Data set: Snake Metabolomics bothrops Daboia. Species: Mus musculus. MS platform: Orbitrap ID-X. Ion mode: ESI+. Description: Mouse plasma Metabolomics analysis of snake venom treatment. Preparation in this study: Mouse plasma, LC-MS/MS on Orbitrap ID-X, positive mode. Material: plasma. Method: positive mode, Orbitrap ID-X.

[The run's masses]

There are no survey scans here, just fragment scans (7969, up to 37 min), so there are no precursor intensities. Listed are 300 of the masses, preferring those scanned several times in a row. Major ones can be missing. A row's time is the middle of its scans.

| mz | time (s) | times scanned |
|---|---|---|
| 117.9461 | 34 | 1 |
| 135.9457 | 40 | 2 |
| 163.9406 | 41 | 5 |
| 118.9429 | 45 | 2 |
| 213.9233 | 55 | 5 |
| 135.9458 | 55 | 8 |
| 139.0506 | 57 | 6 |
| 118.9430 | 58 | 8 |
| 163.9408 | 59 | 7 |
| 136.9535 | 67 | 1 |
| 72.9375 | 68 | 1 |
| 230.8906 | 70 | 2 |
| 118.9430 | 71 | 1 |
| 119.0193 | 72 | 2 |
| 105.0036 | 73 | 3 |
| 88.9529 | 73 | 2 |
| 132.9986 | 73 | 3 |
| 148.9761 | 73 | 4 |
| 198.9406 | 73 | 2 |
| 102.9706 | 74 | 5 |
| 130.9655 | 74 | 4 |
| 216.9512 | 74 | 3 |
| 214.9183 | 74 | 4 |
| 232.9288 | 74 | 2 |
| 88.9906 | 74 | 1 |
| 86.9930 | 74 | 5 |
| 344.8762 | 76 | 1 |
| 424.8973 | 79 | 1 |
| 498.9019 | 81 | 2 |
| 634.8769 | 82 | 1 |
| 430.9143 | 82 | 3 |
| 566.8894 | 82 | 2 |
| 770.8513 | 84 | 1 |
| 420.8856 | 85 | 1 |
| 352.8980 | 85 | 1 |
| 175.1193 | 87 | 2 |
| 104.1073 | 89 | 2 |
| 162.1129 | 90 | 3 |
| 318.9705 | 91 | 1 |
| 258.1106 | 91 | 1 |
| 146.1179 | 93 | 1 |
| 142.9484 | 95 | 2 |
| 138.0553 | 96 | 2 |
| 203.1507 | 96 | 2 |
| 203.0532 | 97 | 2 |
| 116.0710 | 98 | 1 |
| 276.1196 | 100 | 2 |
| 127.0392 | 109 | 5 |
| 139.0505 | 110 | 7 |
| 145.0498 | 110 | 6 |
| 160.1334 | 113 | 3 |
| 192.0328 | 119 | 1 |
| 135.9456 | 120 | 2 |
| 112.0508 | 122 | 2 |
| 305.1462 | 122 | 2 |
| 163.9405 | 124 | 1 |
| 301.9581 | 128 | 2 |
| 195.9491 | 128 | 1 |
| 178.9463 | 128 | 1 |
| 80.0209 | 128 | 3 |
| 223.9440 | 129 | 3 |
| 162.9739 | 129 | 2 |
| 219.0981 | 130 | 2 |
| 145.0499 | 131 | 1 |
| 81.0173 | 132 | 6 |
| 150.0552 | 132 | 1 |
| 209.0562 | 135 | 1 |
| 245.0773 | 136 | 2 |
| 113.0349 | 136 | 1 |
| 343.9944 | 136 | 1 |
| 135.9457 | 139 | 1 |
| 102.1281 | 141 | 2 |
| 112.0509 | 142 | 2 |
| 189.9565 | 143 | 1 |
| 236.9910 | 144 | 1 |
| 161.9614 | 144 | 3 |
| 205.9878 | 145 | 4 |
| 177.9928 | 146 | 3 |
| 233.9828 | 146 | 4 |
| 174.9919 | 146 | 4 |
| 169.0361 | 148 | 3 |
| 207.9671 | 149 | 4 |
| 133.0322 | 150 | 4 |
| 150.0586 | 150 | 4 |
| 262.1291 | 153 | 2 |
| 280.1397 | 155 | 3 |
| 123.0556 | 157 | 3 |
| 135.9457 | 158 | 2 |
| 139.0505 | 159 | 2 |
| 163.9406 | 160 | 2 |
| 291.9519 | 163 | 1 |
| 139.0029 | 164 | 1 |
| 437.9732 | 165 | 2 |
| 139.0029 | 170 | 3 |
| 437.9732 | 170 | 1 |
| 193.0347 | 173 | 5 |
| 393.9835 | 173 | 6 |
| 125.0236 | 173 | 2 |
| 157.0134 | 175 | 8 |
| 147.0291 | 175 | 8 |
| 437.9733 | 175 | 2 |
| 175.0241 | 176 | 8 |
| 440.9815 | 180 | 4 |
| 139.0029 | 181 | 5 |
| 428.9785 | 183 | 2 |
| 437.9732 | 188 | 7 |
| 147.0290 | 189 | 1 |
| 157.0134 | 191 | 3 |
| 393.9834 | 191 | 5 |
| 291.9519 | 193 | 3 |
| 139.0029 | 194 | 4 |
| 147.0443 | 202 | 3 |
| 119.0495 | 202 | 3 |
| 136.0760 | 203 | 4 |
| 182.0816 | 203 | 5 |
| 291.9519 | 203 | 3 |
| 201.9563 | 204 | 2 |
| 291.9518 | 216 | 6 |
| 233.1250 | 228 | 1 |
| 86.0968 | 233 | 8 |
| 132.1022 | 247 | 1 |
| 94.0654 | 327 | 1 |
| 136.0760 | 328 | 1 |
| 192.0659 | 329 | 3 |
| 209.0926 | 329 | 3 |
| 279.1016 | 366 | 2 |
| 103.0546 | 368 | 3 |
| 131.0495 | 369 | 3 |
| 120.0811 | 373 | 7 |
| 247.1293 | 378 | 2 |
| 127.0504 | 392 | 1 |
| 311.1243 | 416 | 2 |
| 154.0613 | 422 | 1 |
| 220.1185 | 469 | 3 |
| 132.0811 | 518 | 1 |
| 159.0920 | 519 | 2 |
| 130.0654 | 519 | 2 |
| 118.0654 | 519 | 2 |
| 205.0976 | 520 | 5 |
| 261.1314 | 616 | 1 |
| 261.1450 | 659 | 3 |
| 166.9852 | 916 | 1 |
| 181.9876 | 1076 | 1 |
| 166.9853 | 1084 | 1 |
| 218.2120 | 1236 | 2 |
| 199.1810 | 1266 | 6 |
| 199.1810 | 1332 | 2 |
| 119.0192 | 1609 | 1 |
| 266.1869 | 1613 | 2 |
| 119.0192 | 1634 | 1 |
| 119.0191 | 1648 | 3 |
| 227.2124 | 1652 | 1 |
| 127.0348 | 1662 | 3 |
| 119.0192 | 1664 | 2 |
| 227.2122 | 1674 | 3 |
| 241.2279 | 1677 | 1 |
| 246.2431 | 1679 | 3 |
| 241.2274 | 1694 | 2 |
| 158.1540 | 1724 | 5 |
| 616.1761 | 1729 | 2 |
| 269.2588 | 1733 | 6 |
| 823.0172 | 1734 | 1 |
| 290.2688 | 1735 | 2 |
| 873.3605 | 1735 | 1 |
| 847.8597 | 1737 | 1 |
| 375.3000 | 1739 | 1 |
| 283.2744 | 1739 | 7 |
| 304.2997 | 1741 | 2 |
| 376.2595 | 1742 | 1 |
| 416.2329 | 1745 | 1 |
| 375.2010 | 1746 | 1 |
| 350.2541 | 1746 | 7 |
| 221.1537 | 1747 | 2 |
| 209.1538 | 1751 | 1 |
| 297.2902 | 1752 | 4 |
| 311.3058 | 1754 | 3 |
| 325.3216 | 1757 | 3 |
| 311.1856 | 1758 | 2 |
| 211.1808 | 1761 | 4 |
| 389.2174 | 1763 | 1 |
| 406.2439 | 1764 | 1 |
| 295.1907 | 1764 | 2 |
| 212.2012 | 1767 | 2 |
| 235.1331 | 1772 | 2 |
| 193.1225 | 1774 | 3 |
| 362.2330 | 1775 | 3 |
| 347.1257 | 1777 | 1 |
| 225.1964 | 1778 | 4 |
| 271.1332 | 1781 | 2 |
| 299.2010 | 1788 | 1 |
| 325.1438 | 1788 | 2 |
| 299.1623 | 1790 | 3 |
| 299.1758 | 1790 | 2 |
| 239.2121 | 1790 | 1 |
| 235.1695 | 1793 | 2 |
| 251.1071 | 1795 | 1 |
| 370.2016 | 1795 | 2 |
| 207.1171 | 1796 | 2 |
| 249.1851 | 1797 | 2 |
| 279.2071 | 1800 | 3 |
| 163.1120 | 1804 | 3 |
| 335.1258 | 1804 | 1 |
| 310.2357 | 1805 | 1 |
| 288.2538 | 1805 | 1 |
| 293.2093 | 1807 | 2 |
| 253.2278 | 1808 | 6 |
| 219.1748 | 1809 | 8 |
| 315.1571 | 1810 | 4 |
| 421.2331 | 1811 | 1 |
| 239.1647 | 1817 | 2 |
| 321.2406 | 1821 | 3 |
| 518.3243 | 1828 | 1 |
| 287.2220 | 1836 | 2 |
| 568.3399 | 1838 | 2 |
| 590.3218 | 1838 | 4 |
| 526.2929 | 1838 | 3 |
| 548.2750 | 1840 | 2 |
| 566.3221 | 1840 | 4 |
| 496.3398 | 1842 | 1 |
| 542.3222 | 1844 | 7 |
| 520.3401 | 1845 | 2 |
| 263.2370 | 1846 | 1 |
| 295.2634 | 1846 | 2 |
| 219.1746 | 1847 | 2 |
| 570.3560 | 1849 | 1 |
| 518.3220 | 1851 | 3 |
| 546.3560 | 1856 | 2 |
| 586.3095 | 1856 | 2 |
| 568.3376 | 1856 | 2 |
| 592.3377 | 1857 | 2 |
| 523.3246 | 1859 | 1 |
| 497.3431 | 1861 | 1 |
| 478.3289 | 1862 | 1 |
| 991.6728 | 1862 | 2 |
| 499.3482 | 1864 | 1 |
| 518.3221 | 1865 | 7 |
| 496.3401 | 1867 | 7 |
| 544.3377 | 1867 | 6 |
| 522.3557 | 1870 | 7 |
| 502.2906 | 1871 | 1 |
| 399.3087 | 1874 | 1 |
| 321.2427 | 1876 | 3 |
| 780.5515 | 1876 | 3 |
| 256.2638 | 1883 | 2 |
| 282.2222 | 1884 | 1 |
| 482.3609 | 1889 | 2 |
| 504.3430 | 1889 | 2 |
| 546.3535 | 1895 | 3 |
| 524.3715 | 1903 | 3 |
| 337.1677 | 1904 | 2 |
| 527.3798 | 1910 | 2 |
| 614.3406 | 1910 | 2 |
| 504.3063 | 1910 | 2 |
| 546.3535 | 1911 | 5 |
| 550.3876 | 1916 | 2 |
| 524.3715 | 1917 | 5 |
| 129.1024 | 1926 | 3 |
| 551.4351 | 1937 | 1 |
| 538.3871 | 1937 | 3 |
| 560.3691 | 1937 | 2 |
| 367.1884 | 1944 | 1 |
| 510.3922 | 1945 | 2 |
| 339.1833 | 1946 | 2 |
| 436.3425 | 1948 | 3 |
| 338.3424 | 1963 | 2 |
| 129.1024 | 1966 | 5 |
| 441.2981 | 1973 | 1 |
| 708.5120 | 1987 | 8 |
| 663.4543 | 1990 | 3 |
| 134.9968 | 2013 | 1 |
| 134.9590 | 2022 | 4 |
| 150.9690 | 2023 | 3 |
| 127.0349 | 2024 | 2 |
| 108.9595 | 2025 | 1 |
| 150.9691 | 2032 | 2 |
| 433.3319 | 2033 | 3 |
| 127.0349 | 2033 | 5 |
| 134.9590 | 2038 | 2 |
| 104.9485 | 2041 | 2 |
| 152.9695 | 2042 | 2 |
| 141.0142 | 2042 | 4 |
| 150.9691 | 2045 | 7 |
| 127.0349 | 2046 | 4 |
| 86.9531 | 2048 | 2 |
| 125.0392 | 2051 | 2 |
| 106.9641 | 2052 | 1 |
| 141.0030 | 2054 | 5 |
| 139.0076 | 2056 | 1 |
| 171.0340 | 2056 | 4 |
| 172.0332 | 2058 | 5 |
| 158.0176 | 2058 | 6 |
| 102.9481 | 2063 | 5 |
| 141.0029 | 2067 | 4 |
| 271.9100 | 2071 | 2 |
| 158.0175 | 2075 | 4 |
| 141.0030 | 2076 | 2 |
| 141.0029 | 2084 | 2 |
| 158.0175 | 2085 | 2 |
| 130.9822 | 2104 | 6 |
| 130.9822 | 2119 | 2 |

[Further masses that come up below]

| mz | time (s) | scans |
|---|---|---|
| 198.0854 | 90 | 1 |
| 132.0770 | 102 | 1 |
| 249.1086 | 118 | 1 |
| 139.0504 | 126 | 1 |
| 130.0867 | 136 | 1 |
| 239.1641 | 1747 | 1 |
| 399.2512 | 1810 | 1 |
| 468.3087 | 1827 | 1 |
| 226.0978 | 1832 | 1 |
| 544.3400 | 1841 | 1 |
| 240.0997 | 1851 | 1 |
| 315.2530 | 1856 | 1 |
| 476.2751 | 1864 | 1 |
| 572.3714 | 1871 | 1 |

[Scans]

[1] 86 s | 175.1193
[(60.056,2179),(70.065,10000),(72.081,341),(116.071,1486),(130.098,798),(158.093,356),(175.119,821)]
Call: C6H14N4O2, seen as [M+H]+. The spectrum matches Arginine, N=C(N)NCCCC(N)C(=O)O (MSI level 2). Belongs to Carboxylic acids and derivatives.
Annotated peaks:
- 175.119 = precursor
- 158.093 = C6H12N3O2+
- 130.098 = C5H12N3O+
- 116.071 = C5H10NO2+ (piece *CCCC(N)C(=O)O)
- 72.081 = C4H10N+
- 70.065 = C4H8N+

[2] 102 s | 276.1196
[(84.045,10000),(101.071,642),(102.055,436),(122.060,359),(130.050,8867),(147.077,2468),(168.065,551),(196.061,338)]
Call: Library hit: gamma-Glutamylglutamine; C10H17N3O6; [M+H]+; NC(=O)CCC(NC(=O)CCC(N)C(=O)O)C(=O)O. The isomer Glu-Gln (NC(=O)CCC(NC(=O)C(N)CCC(=O)O)C(=O)O) fits about as well. Class: Carboxylic acids and derivatives.
Annotated peaks:
- 196.061 = C9H10NO4+
- 168.065 = C8H10NO3+
- 147.077 = C5H11N2O3+
- 130.050 = C5H8NO3+
- 101.071 = C4H9N2O+
- 84.045 = C4H6NO+

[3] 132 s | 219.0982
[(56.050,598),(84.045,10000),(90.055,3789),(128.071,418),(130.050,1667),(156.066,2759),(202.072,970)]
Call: Gamma-Glutamylalanine, C8H14N2O5, [M+H]+, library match (level 2). SMILES CC(NC(=O)CCC(N)C(=O)O)C(=O)O. Belongs to Organic acids and derivatives > Carboxylic acids and derivatives.
Annotated peaks:
- 202.072 = C8H12NO5+
- 156.066 = C7H10NO3+
- 130.050 = C5H8NO3+
- 128.071 = C6H10NO2+
- 90.055 = C3H8NO2+
- 84.045 = C4H6NO+
- 56.050 = C3H6N+

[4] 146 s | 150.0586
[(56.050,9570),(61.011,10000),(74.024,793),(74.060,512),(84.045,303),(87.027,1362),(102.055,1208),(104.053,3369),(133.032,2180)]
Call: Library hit: Methionine; C5H11NO2S; [M+H]+; S(C)CCC(N)C(=O)O. Compound class: Carboxylic acids and derivatives.
Annotated peaks:
- 133.032 = C5H9O2S+
- 104.053 = C4H10NS+
- 102.055 = C4H8NO2+
- 87.027 = C4H7S+
- 84.045 = C4H6NO+
- 74.060 = C3H8NO+
- 74.024 = C2H4NO2+
- 61.011 = C2H5S+
- 56.050 = C3H6N+

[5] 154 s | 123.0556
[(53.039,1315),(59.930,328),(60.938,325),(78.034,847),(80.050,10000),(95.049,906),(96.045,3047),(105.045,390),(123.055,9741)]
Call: Level 2: Nicotinamide | C6H6N2O | [M+H]+ | n1cccc(C(N)=O)c1 Ambiguous: Isonicotinamide (NC(=O)c1ccncc1) fits too. Compound class: Pyridines and derivatives.
Annotated peaks:
- 123.055 = precursor
- 105.045 = C6H5N2+
- 96.045 = C5H6NO+
- 80.050 = C5H6N+
- 78.034 = C5H4N+
- 53.039 = C4H5+

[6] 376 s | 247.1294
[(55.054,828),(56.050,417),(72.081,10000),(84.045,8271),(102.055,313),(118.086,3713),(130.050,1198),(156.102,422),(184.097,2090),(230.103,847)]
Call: Likely gamma-glutamylvaline, CC(C)C(NC(=O)CCC(N)C(=O)O)C(=O)O (C10H18N2O5, [M+H]+). Likely class: Carboxylic acids and derivatives.
Annotated peaks:
- 230.103 = C10H16NO5+
- 184.097 = C9H14NO3+
- 156.102 = C8H14NO2+
- 130.050 = C5H8NO3+ (piece *C(=O)CCC(N)C(=O)O)
- 118.086 = C5H12NO2+ (piece *NC(C(=O)O)C(C)C)
- 84.045 = C4H6NO+
- 72.081 = C4H10N+ valine immonium
- 56.050 = C3H6N+
- 55.054 = C4H7+
Ranked candidates for C10H18N2O5 [M+H]+:
- gamma-glutamylvaline, CC(C)C(NC(=O)CCC(N)C(=O)O)C(=O)O 71%
- 2-amino-5-[[(1S)-1-carboxybutyl]amino]-5-oxopentanoic acid, CCCC(NC(=O)CCC(N)C(=O)O)C(=O)O 4%
- something else 25%

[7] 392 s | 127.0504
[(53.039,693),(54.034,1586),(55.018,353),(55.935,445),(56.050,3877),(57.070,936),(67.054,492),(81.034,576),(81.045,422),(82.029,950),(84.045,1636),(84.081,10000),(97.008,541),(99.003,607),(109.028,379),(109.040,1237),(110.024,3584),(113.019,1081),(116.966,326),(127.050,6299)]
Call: Likely Thymine, Cc1cnc(O)nc1O (C5H6N2O2, [M+H]+). Likely class: Diazines.
Annotated peaks:
- 127.050 = precursor
- 110.024 = C5H4NO2+
- 109.040 = C5H5N2O+
- 84.045 = C4H6NO+
- 82.029 = C4H4NO+
- 81.045 = C4H5N2+
- 56.050 = C3H6N+
- 54.034 = C3H4N+
- 53.039 = C4H5+
Ranked candidates for C5H6N2O2 [M+H]+:
- Thymine, Cc1cnc(O)nc1O 74%
- 5-methyl-1,2-dihydropyridazine-3,4-dione, Cc1c[nH][nH]c(=O)c1=O 12%
- 6-hydroxy-5-methyl-1H-pyrazin-2-one, Cc1ncc(=O)[nH]c1O 4%
- something else 10%

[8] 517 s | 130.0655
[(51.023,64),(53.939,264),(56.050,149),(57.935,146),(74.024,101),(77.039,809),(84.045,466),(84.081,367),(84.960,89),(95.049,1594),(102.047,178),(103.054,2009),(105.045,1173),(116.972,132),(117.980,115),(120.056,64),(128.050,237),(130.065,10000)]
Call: [M+H]+ of Quinoline (C9H7N); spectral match. c1cccc2cccnc12 Ambiguous: Isoquinoline (c1ccc2cnccc2c1) fits too. Belongs to Organoheterocyclic compounds / Quinolines and derivatives.
Annotated peaks:
- 130.065 = precursor
- 103.054 = C8H7+
- 77.039 = C6H5+

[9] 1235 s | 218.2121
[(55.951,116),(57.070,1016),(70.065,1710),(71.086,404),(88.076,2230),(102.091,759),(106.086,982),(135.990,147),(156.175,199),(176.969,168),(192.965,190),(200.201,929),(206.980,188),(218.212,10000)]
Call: [M+H]+ of C12H27NO2; best candidate, uncertain: 2-[2-hydroxyethyl(octyl)amino]ethanol, CCCCCCCCN(CCO)CCO. Likely class: Organonitrogen compounds.
Annotated peaks:
- 218.212 = precursor
- 200.201 = C12H26NO+
- 156.175 = C10H22N+
- 106.086 = C4H12NO2+
- 102.091 = C5H12NO+
- 88.076 = C4H10NO+
- 71.086 = C5H11+
- 70.065 = C4H8N+
- 57.070 = C4H9+
Ranked candidates:
- 2-[2-hydroxyethyl(octyl)amino]ethanol, CCCCCCCCN(CCO)CCO as [M+H]+ 59%
- Dodecanoic acid, CCCCCCCCCCCC(=O)O as [M+NH4]+ 7%
- something else 34%

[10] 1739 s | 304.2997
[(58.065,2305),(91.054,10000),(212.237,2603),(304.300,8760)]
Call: Benzododecinium, CCCCCCCCCCCC[N+](C)(C)Cc1ccccc1 or a close isomer (C21H38N, [M]+). Likely class: Benzene and substituted derivatives.
Annotated peaks:
- 304.300 = precursor
- 212.237 = C14H30N+
- 91.054 = C7H7+
- 58.065 = C3H8N+

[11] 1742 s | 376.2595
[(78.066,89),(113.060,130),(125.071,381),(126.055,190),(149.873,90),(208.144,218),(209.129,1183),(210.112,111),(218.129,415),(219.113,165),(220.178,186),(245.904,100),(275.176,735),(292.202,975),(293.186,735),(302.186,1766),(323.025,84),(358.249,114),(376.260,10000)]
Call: [M+H]+ of C21H33N3O3; best candidate, uncertain: CC(C)(C)C(=O)Nc1cc(NC(=O)C(C)(C)C)cc(NC(=O)C(C)(C)C)c1. Likely class: Benzene and substituted derivatives.
Annotated peaks:
- 376.260 = precursor
- 358.249 = C21H32N3O2+
- 302.186 = C17H24N3O2+
- 293.186 = C16H25N2O3+
- 292.202 = C16H26N3O2+
- 275.176 = C16H23N2O2+
- 219.113 = C12H15N2O2+
- 218.129 = C12H16N3O+
- 210.112 = C11H16NO3+
- 209.129 = C11H17N2O2+
- 208.144 = C11H18N3O+
- 126.055 = C6H8NO2+
- 125.071 = C6H9N2O+
- 113.060 = C6H9O2+
Ranked candidates for C21H33N3O3 [M+H]+:
- CC(C)(C)C(=O)Nc1cc(NC(=O)C(C)(C)C)cc(NC(=O)C(C)(C)C)c1 70%
- something else 30%

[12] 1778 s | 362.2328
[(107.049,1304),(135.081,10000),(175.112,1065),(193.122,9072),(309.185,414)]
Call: Neutral formula C21H28O4 ([M+NH4]+); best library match Bisphenol A bis(2-hydroxypropyl) ether, SMILES CC(O)COc1ccc(C(C)(C)c2ccc(OCC(C)O)cc2)cc1. Class: Benzenoids > Benzene and substituted derivatives.
Annotated peaks:
- 309.185 = C21H25O2+
- 193.122 = C12H17O2+ (piece *C(C)(C)c1ccc(OCC(C)O)cc1)
- 175.112 = C12H15O+
- 135.081 = C9H11O+
- 107.049 = C7H7O+

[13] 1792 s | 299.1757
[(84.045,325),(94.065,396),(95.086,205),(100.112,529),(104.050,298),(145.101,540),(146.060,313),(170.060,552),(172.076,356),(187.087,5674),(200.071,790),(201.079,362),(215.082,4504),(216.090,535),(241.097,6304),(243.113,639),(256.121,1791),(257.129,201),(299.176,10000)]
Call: C18H22N2O2, seen as [M+H]+. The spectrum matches 6PPD-quinone, CC(C)CC(C)NC1=CC(=O)C(Nc2ccccc2)=CC1=O (MSI level 2).
Annotated peaks:
- 299.176 = precursor
- 257.129 = C15H17N2O2+
- 256.121 = C15H16N2O2+•
- 243.113 = C14H15N2O2+ (piece *C(C)NC1=CC(=O)C(Nc2ccccc2)=CC1=O)
- 241.097 = C14H13N2O2+ (piece *C(C)NC1=CC(=O)C(Nc2ccccc2)=CC1=O)
- 215.082 = C12H11N2O2+
- 200.071 = C12H10NO2+
- 187.087 = C11H11N2O+
- 172.076 = C11H10NO+
- 170.060 = C11H8NO+
- 146.060 = C9H8NO+
- 104.050 = C7H6N+
- 94.065 = C6H8N+
- 84.045 = C4H6NO+

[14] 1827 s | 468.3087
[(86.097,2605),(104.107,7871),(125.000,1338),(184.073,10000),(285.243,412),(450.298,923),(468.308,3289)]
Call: LPC 14:0, C22H46NO7P, [M+H]+; lysophosphatidylcholine by its class-specific fragments.
Annotated peaks:
- 468.308 = precursor
- 450.298 = C22H45NO6P+
- 285.243 = C17H33O3+
- 184.073 = C5H15NO4P+
- 125.000 = C2H6O4P+
- 104.107 = C5H14NO+
- 86.097 = C5H12N+

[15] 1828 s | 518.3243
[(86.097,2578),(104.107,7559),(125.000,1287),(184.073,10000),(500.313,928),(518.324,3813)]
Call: lysophosphatidylcholine; LPC 18:3; C26H48NO7P; [M+H]+.
Annotated peaks:
- 518.324 = precursor
- 500.313 = C26H47NO6P+
- 184.073 = C5H15NO4P+
- 125.000 = C2H6O4P+
- 104.107 = C5H14NO+
- 86.097 = C5H12N+

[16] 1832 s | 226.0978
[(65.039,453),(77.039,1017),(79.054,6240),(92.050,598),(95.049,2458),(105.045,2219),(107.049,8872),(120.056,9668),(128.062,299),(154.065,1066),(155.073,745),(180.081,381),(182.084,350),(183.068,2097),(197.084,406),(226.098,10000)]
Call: [M+H]+, C13H11N3O, Cc1ccc(O)c(-n2nc3ccccc3n2)c1, Drometrizole [level 2].
Annotated peaks:
- 226.098 = precursor
- 183.068 = C12H9NO+•
- 154.065 = C11H8N+
- 120.056 = C6H6N3+ (piece *n1nc2ccccc2n1)
- 107.049 = C7H7O+ (piece *c1cc(C)ccc1O)
- 105.045 = C6H5N2+
- 95.049 = C6H7O+
- 92.050 = C6H6N+
- 79.054 = C6H7+
- 77.039 = C6H5+ phenyl
- 65.039 = C5H5+

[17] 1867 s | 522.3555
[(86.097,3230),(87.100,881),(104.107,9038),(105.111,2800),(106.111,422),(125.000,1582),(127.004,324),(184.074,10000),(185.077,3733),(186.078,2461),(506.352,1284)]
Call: [M+H]+ of LPC 18:1, C26H52NO7P (rule-based lipid annotation).
Annotated peaks:
- 184.074 = C5H15NO4P+
- 125.000 = C2H6O4P+
- 104.107 = C5H14NO+
- 86.097 = C5H12N+

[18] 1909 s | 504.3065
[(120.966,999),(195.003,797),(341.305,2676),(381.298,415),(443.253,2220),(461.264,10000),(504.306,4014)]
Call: [M+Na]+ of LPE 18:0, C23H48NO7P; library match, given at the level the spectrum supports. Compound class: lysophosphatidylethanolamine.
Annotated peaks:
- 504.306 = precursor
- 461.264 = C21H43NaO7P+
- 443.253 = C21H41NaO6P+
- 381.298 = C21H42NaO4+
- 341.305 = C21H41O3+
- 195.003 = C3H9NaO6P+

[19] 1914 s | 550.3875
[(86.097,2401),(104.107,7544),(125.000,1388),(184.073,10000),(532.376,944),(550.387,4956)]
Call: LPC 20:1, C28H56NO7P, [M+H]+; lysophosphatidylcholine by its class-specific fragments.
Annotated peaks:
- 550.387 = precursor
- 532.376 = C28H55NO6P+
- 184.073 = C5H15NO4P+
- 125.000 = C2H6O4P+
- 104.107 = C5H14NO+
- 86.097 = C5H12N+

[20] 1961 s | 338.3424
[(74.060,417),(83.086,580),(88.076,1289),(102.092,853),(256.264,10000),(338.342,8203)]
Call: [M+H]+ of C22H43NO; probably N-cyclohexylhexadecanamide, CCCCCCCCCCCCCCCC(=O)NC1CCCCC1 or a near isomer. Likely class: Fatty Acyls.
Annotated peaks:
- 338.342 = precursor
- 256.264 = C16H34NO+
- 102.092 = C5H12NO+
- 88.076 = C4H10NO+
- 83.086 = C6H11+
- 74.060 = C3H8NO+

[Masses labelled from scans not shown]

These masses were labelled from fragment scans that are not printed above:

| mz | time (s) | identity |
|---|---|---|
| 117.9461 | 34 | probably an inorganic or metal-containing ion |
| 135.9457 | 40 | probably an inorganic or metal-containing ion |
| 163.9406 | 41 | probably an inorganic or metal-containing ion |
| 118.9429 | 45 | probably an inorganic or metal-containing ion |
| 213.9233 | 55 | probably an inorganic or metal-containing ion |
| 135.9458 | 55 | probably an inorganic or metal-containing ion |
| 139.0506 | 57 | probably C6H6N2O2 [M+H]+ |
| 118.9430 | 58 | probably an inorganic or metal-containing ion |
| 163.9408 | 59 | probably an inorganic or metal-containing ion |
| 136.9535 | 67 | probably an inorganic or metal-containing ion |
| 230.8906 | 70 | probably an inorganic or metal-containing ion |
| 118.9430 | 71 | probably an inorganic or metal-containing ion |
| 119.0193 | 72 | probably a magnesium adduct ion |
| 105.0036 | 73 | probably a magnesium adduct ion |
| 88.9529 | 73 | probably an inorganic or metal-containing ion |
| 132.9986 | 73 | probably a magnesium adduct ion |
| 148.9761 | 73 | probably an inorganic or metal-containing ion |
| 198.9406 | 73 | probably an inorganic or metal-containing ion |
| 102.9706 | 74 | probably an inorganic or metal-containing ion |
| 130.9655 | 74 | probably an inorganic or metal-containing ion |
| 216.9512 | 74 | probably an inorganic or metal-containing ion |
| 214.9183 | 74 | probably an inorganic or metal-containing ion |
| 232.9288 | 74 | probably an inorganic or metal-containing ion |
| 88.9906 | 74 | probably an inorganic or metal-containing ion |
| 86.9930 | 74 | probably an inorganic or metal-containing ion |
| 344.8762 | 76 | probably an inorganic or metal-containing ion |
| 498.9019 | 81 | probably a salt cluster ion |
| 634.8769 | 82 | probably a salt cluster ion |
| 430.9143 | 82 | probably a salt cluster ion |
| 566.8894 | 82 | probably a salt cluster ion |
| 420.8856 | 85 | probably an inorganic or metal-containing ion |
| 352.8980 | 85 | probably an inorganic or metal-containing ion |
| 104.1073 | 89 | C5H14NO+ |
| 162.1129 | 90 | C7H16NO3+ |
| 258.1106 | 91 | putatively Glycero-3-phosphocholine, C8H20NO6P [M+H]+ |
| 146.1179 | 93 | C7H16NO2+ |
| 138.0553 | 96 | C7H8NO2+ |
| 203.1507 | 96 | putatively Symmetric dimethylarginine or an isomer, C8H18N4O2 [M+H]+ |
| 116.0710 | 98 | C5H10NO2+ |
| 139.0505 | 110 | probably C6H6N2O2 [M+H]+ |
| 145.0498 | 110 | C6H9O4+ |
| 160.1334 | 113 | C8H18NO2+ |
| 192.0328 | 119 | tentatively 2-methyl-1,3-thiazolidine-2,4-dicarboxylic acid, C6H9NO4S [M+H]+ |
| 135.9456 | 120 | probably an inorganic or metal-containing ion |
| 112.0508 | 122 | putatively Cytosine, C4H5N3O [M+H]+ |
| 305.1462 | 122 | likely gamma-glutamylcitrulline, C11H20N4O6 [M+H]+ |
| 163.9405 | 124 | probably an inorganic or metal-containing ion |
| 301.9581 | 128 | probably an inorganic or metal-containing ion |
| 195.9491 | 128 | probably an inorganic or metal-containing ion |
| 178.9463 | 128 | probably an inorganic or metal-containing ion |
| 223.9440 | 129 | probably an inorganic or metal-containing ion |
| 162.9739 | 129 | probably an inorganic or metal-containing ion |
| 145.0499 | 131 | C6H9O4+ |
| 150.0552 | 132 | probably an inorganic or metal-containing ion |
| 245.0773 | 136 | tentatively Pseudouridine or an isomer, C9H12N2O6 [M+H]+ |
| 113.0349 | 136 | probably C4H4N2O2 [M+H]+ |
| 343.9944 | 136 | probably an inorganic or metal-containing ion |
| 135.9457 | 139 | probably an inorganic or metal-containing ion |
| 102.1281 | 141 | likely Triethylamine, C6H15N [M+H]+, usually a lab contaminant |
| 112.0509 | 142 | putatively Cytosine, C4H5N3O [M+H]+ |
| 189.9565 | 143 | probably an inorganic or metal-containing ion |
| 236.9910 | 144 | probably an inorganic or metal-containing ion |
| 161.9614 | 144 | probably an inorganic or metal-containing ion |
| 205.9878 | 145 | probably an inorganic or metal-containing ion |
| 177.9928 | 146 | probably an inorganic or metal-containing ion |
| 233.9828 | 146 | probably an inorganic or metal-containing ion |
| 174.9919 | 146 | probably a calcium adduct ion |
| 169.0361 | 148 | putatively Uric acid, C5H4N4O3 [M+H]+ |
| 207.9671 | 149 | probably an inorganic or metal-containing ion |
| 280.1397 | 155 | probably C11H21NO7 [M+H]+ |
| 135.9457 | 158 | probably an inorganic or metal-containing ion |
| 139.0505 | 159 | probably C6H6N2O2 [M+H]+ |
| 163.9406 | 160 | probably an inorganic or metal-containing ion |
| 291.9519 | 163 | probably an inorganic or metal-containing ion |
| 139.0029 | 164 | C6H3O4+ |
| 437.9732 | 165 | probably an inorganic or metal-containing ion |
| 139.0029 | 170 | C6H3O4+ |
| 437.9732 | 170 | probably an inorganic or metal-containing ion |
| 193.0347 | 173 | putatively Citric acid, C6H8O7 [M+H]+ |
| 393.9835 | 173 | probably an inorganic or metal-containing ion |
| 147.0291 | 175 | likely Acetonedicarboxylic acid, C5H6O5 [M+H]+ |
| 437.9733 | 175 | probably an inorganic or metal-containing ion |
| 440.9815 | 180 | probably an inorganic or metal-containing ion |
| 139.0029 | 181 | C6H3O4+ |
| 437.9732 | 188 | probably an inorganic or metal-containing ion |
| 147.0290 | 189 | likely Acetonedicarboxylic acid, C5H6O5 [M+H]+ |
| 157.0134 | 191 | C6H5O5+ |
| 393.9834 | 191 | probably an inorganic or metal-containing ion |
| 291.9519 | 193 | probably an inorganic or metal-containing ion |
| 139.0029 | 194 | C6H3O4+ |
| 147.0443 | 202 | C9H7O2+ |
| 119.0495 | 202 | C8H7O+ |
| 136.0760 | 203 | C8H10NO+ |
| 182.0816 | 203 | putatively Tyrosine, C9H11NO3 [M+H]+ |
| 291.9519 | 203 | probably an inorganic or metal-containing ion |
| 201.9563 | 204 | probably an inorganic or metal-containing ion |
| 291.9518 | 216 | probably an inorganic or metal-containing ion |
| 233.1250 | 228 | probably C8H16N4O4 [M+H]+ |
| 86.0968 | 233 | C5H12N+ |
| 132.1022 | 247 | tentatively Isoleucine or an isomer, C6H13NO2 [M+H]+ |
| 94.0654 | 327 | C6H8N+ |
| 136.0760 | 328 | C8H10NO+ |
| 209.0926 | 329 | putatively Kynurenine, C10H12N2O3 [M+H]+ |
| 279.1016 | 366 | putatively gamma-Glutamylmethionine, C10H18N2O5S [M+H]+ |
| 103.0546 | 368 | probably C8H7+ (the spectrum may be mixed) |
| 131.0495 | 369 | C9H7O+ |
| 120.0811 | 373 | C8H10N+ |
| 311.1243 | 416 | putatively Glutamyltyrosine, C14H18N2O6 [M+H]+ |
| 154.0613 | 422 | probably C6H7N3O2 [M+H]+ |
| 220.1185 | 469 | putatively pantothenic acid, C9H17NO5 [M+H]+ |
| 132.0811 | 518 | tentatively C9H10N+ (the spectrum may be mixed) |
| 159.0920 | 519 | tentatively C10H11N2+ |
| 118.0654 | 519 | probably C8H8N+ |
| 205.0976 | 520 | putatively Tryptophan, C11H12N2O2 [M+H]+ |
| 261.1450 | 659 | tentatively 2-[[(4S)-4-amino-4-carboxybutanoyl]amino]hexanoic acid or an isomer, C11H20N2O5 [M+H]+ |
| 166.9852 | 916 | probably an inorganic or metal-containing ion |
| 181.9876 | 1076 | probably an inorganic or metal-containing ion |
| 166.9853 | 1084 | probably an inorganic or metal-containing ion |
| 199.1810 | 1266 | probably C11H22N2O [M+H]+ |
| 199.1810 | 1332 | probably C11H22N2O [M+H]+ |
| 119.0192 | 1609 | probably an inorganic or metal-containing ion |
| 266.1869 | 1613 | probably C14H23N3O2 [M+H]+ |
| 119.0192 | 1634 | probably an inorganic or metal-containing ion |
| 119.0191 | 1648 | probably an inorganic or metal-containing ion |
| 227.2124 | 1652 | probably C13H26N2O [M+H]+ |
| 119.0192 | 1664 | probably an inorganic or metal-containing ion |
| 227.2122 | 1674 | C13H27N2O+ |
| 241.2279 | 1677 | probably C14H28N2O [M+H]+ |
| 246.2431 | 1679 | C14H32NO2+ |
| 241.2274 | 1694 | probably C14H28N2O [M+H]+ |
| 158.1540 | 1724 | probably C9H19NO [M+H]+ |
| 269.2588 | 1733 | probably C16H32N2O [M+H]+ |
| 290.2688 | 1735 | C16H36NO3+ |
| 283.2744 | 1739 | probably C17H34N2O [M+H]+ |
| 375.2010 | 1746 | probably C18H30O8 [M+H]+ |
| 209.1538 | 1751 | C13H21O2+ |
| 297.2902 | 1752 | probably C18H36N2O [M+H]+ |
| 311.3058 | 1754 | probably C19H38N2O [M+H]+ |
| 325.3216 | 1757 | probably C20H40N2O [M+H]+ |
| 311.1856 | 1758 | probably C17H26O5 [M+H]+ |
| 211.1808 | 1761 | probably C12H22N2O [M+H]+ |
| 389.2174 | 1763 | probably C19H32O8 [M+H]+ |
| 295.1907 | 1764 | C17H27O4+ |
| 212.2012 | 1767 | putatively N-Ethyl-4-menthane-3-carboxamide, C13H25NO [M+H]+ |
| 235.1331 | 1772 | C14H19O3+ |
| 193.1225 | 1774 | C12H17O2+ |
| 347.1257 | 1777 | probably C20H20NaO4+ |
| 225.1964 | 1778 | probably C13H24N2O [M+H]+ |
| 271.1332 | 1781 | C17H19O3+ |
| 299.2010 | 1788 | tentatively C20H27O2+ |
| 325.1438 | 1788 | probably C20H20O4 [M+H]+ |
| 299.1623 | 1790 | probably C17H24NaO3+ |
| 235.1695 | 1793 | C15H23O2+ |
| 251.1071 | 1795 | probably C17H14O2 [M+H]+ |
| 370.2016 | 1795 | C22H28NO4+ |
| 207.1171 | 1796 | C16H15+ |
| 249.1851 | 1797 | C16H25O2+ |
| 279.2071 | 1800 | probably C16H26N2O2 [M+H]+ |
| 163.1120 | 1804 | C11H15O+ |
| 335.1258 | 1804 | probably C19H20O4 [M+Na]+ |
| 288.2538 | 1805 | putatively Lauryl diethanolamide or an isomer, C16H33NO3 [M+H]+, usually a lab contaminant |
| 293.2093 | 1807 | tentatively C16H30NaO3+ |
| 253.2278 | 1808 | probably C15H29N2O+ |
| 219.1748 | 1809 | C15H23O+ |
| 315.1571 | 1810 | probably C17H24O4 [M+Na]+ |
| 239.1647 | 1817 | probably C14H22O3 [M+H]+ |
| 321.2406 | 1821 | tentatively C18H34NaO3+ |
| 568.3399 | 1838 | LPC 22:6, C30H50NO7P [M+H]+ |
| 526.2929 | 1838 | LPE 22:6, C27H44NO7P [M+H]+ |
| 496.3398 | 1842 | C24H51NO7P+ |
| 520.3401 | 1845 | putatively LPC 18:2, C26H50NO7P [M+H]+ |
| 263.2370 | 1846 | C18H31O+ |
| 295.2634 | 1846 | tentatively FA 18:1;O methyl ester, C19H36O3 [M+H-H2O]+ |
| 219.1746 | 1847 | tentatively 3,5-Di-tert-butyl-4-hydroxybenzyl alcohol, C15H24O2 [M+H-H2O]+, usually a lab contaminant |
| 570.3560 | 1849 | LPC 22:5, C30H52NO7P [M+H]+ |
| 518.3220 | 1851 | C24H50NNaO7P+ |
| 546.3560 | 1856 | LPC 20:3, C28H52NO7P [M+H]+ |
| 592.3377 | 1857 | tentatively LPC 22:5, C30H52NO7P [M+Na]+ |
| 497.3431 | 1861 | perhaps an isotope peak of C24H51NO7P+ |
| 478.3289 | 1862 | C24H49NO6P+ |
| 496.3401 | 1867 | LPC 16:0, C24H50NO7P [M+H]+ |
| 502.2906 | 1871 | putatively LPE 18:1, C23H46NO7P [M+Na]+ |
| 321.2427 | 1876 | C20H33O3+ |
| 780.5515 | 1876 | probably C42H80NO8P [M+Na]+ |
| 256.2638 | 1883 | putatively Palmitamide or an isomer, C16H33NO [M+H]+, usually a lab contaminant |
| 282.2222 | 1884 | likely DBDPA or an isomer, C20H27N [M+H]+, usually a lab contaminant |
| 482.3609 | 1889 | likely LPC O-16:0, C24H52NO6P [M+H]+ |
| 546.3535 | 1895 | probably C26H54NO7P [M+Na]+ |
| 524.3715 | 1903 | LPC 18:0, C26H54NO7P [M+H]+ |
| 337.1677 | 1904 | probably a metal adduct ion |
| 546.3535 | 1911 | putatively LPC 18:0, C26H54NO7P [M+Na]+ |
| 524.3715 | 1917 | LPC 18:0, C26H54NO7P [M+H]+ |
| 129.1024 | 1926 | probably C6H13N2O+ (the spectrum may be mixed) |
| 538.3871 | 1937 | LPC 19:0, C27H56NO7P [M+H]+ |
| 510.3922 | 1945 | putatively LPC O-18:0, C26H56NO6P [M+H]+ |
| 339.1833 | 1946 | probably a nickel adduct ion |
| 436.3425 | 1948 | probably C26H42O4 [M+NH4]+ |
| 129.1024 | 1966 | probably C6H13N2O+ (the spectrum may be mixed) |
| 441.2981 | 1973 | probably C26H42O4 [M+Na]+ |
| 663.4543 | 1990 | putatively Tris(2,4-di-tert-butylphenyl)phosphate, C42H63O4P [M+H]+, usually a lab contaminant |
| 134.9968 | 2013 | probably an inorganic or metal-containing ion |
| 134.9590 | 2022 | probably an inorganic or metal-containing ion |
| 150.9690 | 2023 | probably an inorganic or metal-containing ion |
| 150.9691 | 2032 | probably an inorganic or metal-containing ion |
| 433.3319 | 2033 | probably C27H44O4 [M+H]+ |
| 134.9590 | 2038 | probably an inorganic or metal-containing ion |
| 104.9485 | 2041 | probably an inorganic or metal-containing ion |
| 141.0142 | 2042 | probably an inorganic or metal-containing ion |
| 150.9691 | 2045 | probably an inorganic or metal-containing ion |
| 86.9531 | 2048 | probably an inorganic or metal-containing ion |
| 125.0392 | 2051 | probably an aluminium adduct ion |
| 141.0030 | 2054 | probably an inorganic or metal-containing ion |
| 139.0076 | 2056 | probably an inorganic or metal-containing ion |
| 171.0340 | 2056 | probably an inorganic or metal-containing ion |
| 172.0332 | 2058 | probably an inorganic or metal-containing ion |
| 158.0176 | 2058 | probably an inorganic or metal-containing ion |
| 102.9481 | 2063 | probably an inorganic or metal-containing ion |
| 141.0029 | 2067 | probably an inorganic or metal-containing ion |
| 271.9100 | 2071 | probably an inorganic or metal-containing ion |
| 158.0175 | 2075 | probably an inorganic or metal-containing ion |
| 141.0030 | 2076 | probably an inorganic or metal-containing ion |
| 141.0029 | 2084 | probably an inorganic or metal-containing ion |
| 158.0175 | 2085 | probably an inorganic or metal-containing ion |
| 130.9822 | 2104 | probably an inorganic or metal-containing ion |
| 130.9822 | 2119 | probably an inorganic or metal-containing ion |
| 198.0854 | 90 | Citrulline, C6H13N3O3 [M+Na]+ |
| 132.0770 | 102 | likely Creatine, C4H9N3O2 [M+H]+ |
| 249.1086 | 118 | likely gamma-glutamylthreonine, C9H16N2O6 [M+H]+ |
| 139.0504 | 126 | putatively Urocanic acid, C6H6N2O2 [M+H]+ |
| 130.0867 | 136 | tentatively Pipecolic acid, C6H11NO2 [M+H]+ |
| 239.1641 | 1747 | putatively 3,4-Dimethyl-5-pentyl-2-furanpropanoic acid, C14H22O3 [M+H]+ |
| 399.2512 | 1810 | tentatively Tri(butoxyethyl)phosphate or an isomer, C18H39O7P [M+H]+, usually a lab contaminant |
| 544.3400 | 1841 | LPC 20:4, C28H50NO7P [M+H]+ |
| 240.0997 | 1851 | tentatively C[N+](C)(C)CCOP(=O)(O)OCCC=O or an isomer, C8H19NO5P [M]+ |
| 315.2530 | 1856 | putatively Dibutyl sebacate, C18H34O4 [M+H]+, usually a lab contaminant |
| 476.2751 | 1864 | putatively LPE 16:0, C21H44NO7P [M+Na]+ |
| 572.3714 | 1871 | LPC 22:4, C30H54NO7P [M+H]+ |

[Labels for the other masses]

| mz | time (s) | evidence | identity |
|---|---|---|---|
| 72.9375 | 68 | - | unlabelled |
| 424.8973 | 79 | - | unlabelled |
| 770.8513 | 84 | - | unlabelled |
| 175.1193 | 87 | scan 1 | putatively Arginine, C6H14N4O2 [M+H]+ |
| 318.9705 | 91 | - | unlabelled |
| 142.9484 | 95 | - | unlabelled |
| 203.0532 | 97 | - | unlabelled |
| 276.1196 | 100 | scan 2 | putatively gamma-Glutamylglutamine or an isomer, C10H17N3O6 [M+H]+ |
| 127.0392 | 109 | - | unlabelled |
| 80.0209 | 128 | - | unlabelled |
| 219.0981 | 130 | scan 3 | putatively Gamma-Glutamylalanine, C8H14N2O5 [M+H]+ |
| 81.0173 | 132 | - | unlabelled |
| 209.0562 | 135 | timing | probably [M+H-2H2O]+ of the molecule that gives 245.0773 (tentatively Pseudouridine or an isomer) |
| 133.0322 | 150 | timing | probably [M+H-NH3]+ of the molecule that gives 150.0586 (putatively Methionine) |
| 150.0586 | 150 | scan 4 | putatively Methionine, C5H11NO2S [M+H]+ |
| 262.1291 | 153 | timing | probably [M+H-H2O]+ of the molecule that gives 280.1397 (C11H21NO7) |
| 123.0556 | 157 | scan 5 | putatively Nicotinamide or an isomer, C6H6N2O [M+H]+ |
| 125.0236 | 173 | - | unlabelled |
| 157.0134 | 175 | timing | probably [M+H-2H2O]+ of the molecule that gives 193.0347 (putatively Citric acid) |
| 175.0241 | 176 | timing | probably [M+H-H2O]+ of the molecule that gives 193.0347 (putatively Citric acid) |
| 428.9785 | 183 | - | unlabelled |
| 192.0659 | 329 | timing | probably [M+H-NH3]+ of the molecule that gives 209.0926 (putatively Kynurenine) |
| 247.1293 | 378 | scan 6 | likely gamma-glutamylvaline, C10H18N2O5 [M+H]+ |
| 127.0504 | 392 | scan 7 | likely Thymine, C5H6N2O2 [M+H]+ |
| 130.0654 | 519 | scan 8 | putatively Quinoline or an isomer, C9H7N [M+H]+ |
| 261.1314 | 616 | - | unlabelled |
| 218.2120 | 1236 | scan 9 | tentatively 2-[2-hydroxyethyl(octyl)amino]ethanol, C12H27NO2 [M+H]+, usually a lab contaminant |
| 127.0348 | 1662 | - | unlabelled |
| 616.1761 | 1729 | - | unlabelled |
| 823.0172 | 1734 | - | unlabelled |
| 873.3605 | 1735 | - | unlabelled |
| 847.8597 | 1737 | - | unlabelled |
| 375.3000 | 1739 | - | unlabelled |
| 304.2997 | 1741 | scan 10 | Benzododecinium or an isomer, C21H38N [M]+, usually a lab contaminant |
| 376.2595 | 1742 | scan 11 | tentatively CC(C)(C)C(=O)Nc1cc(NC(=O)C(C)(C)C)cc(NC(=O)C(C)(C)C)c1, C21H33N3O3 [M+H]+, usually a lab contaminant |
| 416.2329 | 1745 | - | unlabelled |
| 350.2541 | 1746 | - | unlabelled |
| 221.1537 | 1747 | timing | probably [M+H-H2O]+ of the molecule that gives 239.1641 (putatively 3,4-Dimethyl-5-pentyl-2-furanpropanoic acid) |
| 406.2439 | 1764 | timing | probably [M+NH4]+ of the molecule that gives 389.2174 (C19H32O8) |
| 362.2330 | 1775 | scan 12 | putatively Bisphenol A bis(2-hydroxypropyl) ether, C21H28O4 [M+NH4]+ |
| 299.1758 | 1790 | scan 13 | putatively 6PPD-quinone, C18H22N2O2 [M+H]+, usually a lab contaminant |
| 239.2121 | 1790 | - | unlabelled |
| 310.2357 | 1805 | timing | probably [M+Na]+ of the molecule that gives 288.2538 (putatively Lauryl diethanolamide or an isomer), usually a lab contaminant |
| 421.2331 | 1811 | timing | probably [M+Na]+ of the molecule that gives 399.2512 (tentatively Tri(butoxyethyl)phosphate or an isomer), usually a lab contaminant |
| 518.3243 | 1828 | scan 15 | LPC 18:3, C26H48NO7P [M+H]+ |
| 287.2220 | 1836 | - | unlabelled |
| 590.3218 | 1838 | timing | probably [M+Na]+ of the molecule that gives 568.3399 (LPC 22:6) |
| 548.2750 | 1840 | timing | probably [M+Na]+ of the molecule that gives 526.2929 (LPE 22:6) |
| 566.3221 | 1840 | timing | probably [M+Na]+ of the molecule that gives 544.3400 (LPC 20:4) |
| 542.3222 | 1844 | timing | probably [M+Na]+ of the molecule that gives 520.3401 (putatively LPC 18:2) |
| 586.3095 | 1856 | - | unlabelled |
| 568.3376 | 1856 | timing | probably [M+Na]+ of the molecule that gives 546.3560 (LPC 20:3) |
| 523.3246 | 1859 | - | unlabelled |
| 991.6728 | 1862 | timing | probably [2M+H]+ of the molecule that gives 496.3401 (LPC 16:0) |
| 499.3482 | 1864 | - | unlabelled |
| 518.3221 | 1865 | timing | probably [M+Na]+ of the molecule that gives 496.3401 (LPC 16:0) |
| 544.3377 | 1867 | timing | probably [M+Na]+ of the molecule that gives 522.3557 (LPC 18:1) |
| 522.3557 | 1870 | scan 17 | LPC 18:1, C26H52NO7P [M+H]+ |
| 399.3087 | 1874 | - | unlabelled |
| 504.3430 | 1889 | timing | probably [M+Na]+ of the molecule that gives 482.3609 (likely LPC O-16:0) |
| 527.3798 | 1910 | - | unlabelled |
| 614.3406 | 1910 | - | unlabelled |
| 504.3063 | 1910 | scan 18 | putatively LPE 18:0, C23H48NO7P [M+Na]+ |
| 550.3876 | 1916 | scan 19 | LPC 20:1, C28H56NO7P [M+H]+ |
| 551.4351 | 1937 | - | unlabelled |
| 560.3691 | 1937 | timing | probably [M+Na]+ of the molecule that gives 538.3871 (LPC 19:0) |
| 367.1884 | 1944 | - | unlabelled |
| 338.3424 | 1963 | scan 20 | likely N-cyclohexylhexadecanamide or an isomer, C22H43NO [M+H]+, usually a lab contaminant |
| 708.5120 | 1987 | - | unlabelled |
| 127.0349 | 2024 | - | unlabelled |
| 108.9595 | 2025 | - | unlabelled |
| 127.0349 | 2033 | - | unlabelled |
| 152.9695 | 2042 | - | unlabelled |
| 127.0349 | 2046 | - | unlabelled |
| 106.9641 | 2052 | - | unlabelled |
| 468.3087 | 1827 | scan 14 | LPC 14:0, C22H46NO7P [M+H]+ |
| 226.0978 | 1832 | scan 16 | putatively Drometrizole, C13H11N3O [M+H]+, usually a lab contaminant |

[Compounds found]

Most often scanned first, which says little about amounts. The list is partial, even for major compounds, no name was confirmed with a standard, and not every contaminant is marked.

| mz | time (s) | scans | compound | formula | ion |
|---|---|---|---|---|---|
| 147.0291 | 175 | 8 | likely Acetonedicarboxylic acid | C5H6O5 | [M+H]+ |
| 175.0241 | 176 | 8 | putatively Citric acid | C6H8O7 | probably [M+H-H2O]+ |
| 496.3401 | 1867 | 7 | LPC 16:0 | C24H50NO7P | [M+H]+ |
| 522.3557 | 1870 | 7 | LPC 18:1 | C26H52NO7P | [M+H]+ |
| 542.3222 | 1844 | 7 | putatively LPC 18:2 | C26H50NO7P | probably [M+Na]+ |
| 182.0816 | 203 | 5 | putatively Tyrosine | C9H11NO3 | [M+H]+ |
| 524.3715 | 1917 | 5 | LPC 18:0 | C26H54NO7P | [M+H]+ |
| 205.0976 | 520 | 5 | putatively Tryptophan | C11H12N2O2 | [M+H]+ |
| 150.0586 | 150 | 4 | putatively Methionine | C5H11NO2S | [M+H]+ |
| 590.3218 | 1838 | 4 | LPC 22:6 | C30H50NO7P | probably [M+Na]+ |
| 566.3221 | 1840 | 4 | LPC 20:4 | C28H50NO7P | probably [M+Na]+ |
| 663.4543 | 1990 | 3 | putatively Tris(2,4-di-tert-butylphenyl)phosphate, usually a lab contaminant | C42H63O4P | [M+H]+ |
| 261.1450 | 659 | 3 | tentatively 2-[[(4S)-4-amino-4-carboxybutanoyl]amino]hexanoic acid or an isomer | C11H20N2O5 | [M+H]+ |
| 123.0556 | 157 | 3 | putatively Nicotinamide or an isomer | C6H6N2O | [M+H]+ |
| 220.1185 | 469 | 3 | putatively pantothenic acid | C9H17NO5 | [M+H]+ |
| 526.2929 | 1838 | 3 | LPE 22:6 | C27H44NO7P | [M+H]+ |
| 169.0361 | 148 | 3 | putatively Uric acid | C5H4N4O3 | [M+H]+ |
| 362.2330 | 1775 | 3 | putatively Bisphenol A bis(2-hydroxypropyl) ether | C21H28O4 | [M+NH4]+ |
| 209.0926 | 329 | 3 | putatively Kynurenine | C10H12N2O3 | [M+H]+ |
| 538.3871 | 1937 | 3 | LPC 19:0 | C27H56NO7P | [M+H]+ |
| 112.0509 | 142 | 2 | putatively Cytosine | C4H5N3O | [M+H]+ |
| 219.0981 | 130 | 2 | putatively Gamma-Glutamylalanine | C8H14N2O5 | [M+H]+ |
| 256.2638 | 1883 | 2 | putatively Palmitamide or an isomer, usually a lab contaminant | C16H33NO | [M+H]+ |
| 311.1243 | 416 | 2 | putatively Glutamyltyrosine | C14H18N2O6 | [M+H]+ |
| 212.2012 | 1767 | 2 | putatively N-Ethyl-4-menthane-3-carboxamide | C13H25NO | [M+H]+ |
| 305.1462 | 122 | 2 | likely gamma-glutamylcitrulline | C11H20N4O6 | [M+H]+ |
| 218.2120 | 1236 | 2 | tentatively 2-[2-hydroxyethyl(octyl)amino]ethanol, usually a lab contaminant | C12H27NO2 | [M+H]+ |
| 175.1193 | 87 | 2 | putatively Arginine | C6H14N4O2 | [M+H]+ |
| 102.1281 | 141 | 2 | likely Triethylamine, usually a lab contaminant | C6H15N | [M+H]+ |
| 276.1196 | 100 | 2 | putatively gamma-Glutamylglutamine or an isomer | C10H17N3O6 | [M+H]+ |
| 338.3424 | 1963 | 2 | likely N-cyclohexylhexadecanamide or an isomer, usually a lab contaminant | C22H43NO | [M+H]+ |
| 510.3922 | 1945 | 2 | putatively LPC O-18:0 | C26H56NO6P | [M+H]+ |
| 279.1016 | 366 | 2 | putatively gamma-Glutamylmethionine | C10H18N2O5S | [M+H]+ |
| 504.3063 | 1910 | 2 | putatively LPE 18:0 | C23H48NO7P | [M+Na]+ |
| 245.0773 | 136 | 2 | tentatively Pseudouridine or an isomer | C9H12N2O6 | [M+H]+ |
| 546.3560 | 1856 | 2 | LPC 20:3 | C28H52NO7P | [M+H]+ |
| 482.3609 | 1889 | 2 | likely LPC O-16:0 | C24H52NO6P | [M+H]+ |
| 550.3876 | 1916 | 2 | LPC 20:1 | C28H56NO7P | [M+H]+ |
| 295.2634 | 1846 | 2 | tentatively FA 18:1;O methyl ester | C19H36O3 | [M+H-H2O]+ |
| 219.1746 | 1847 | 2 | tentatively 3,5-Di-tert-butyl-4-hydroxybenzyl alcohol, usually a lab contaminant | C15H24O2 | [M+H-H2O]+ |
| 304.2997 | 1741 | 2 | Benzododecinium or an isomer, usually a lab contaminant | C21H38N | [M]+ |
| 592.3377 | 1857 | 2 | tentatively LPC 22:5 | C30H52NO7P | [M+Na]+ |
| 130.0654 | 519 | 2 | putatively Quinoline or an isomer | C9H7N | [M+H]+ |
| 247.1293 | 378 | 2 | likely gamma-glutamylvaline | C10H18N2O5 | [M+H]+ |
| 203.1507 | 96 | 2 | putatively Symmetric dimethylarginine or an isomer | C8H18N4O2 | [M+H]+ |
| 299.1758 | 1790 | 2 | putatively 6PPD-quinone, usually a lab contaminant | C18H22N2O2 | [M+H]+ |
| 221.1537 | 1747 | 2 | putatively 3,4-Dimethyl-5-pentyl-2-furanpropanoic acid | C14H22O3 | probably [M+H-H2O]+ |
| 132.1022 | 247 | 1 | tentatively Isoleucine or an isomer | C6H13NO2 | [M+H]+ |
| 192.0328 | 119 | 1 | tentatively 2-methyl-1,3-thiazolidine-2,4-dicarboxylic acid | C6H9NO4S | [M+H]+ |
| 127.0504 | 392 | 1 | likely Thymine | C5H6N2O2 | [M+H]+ |
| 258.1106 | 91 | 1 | putatively Glycero-3-phosphocholine | C8H20NO6P | [M+H]+ |
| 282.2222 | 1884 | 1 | likely DBDPA or an isomer, usually a lab contaminant | C20H27N | [M+H]+ |
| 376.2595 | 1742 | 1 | tentatively CC(C)(C)C(=O)Nc1cc(NC(=O)C(C)(C)C)cc(NC(=O)C(C)(C)C)c1, usually a lab contaminant | C21H33N3O3 | [M+H]+ |
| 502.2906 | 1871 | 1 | putatively LPE 18:1 | C23H46NO7P | [M+Na]+ |
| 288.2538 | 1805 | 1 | putatively Lauryl diethanolamide or an isomer, usually a lab contaminant | C16H33NO3 | [M+H]+ |
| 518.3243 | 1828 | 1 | LPC 18:3 | C26H48NO7P | [M+H]+ |
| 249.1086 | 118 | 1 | likely gamma-glutamylthreonine | C9H16N2O6 | [M+H]+ |
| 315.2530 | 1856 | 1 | putatively Dibutyl sebacate, usually a lab contaminant | C18H34O4 | [M+H]+ |
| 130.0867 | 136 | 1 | tentatively Pipecolic acid | C6H11NO2 | [M+H]+ |
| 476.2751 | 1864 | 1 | putatively LPE 16:0 | C21H44NO7P | [M+Na]+ |
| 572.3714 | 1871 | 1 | LPC 22:4 | C30H54NO7P | [M+H]+ |
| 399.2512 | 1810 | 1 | tentatively Tri(butoxyethyl)phosphate or an isomer, usually a lab contaminant | C18H39O7P | [M+H]+ |
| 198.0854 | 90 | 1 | Citrulline | C6H13N3O3 | [M+Na]+ |
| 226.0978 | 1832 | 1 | putatively Drometrizole, usually a lab contaminant | C13H11N3O | [M+H]+ |
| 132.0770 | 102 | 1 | likely Creatine | C4H9N3O2 | [M+H]+ |
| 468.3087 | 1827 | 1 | LPC 14:0 | C22H46NO7P | [M+H]+ |
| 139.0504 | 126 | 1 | putatively Urocanic acid | C6H6N2O2 | [M+H]+ |
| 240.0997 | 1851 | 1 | tentatively C[N+](C)(C)CCOP(=O)(O)OCCC=O or an isomer | C8H19NO5P | [M]+ |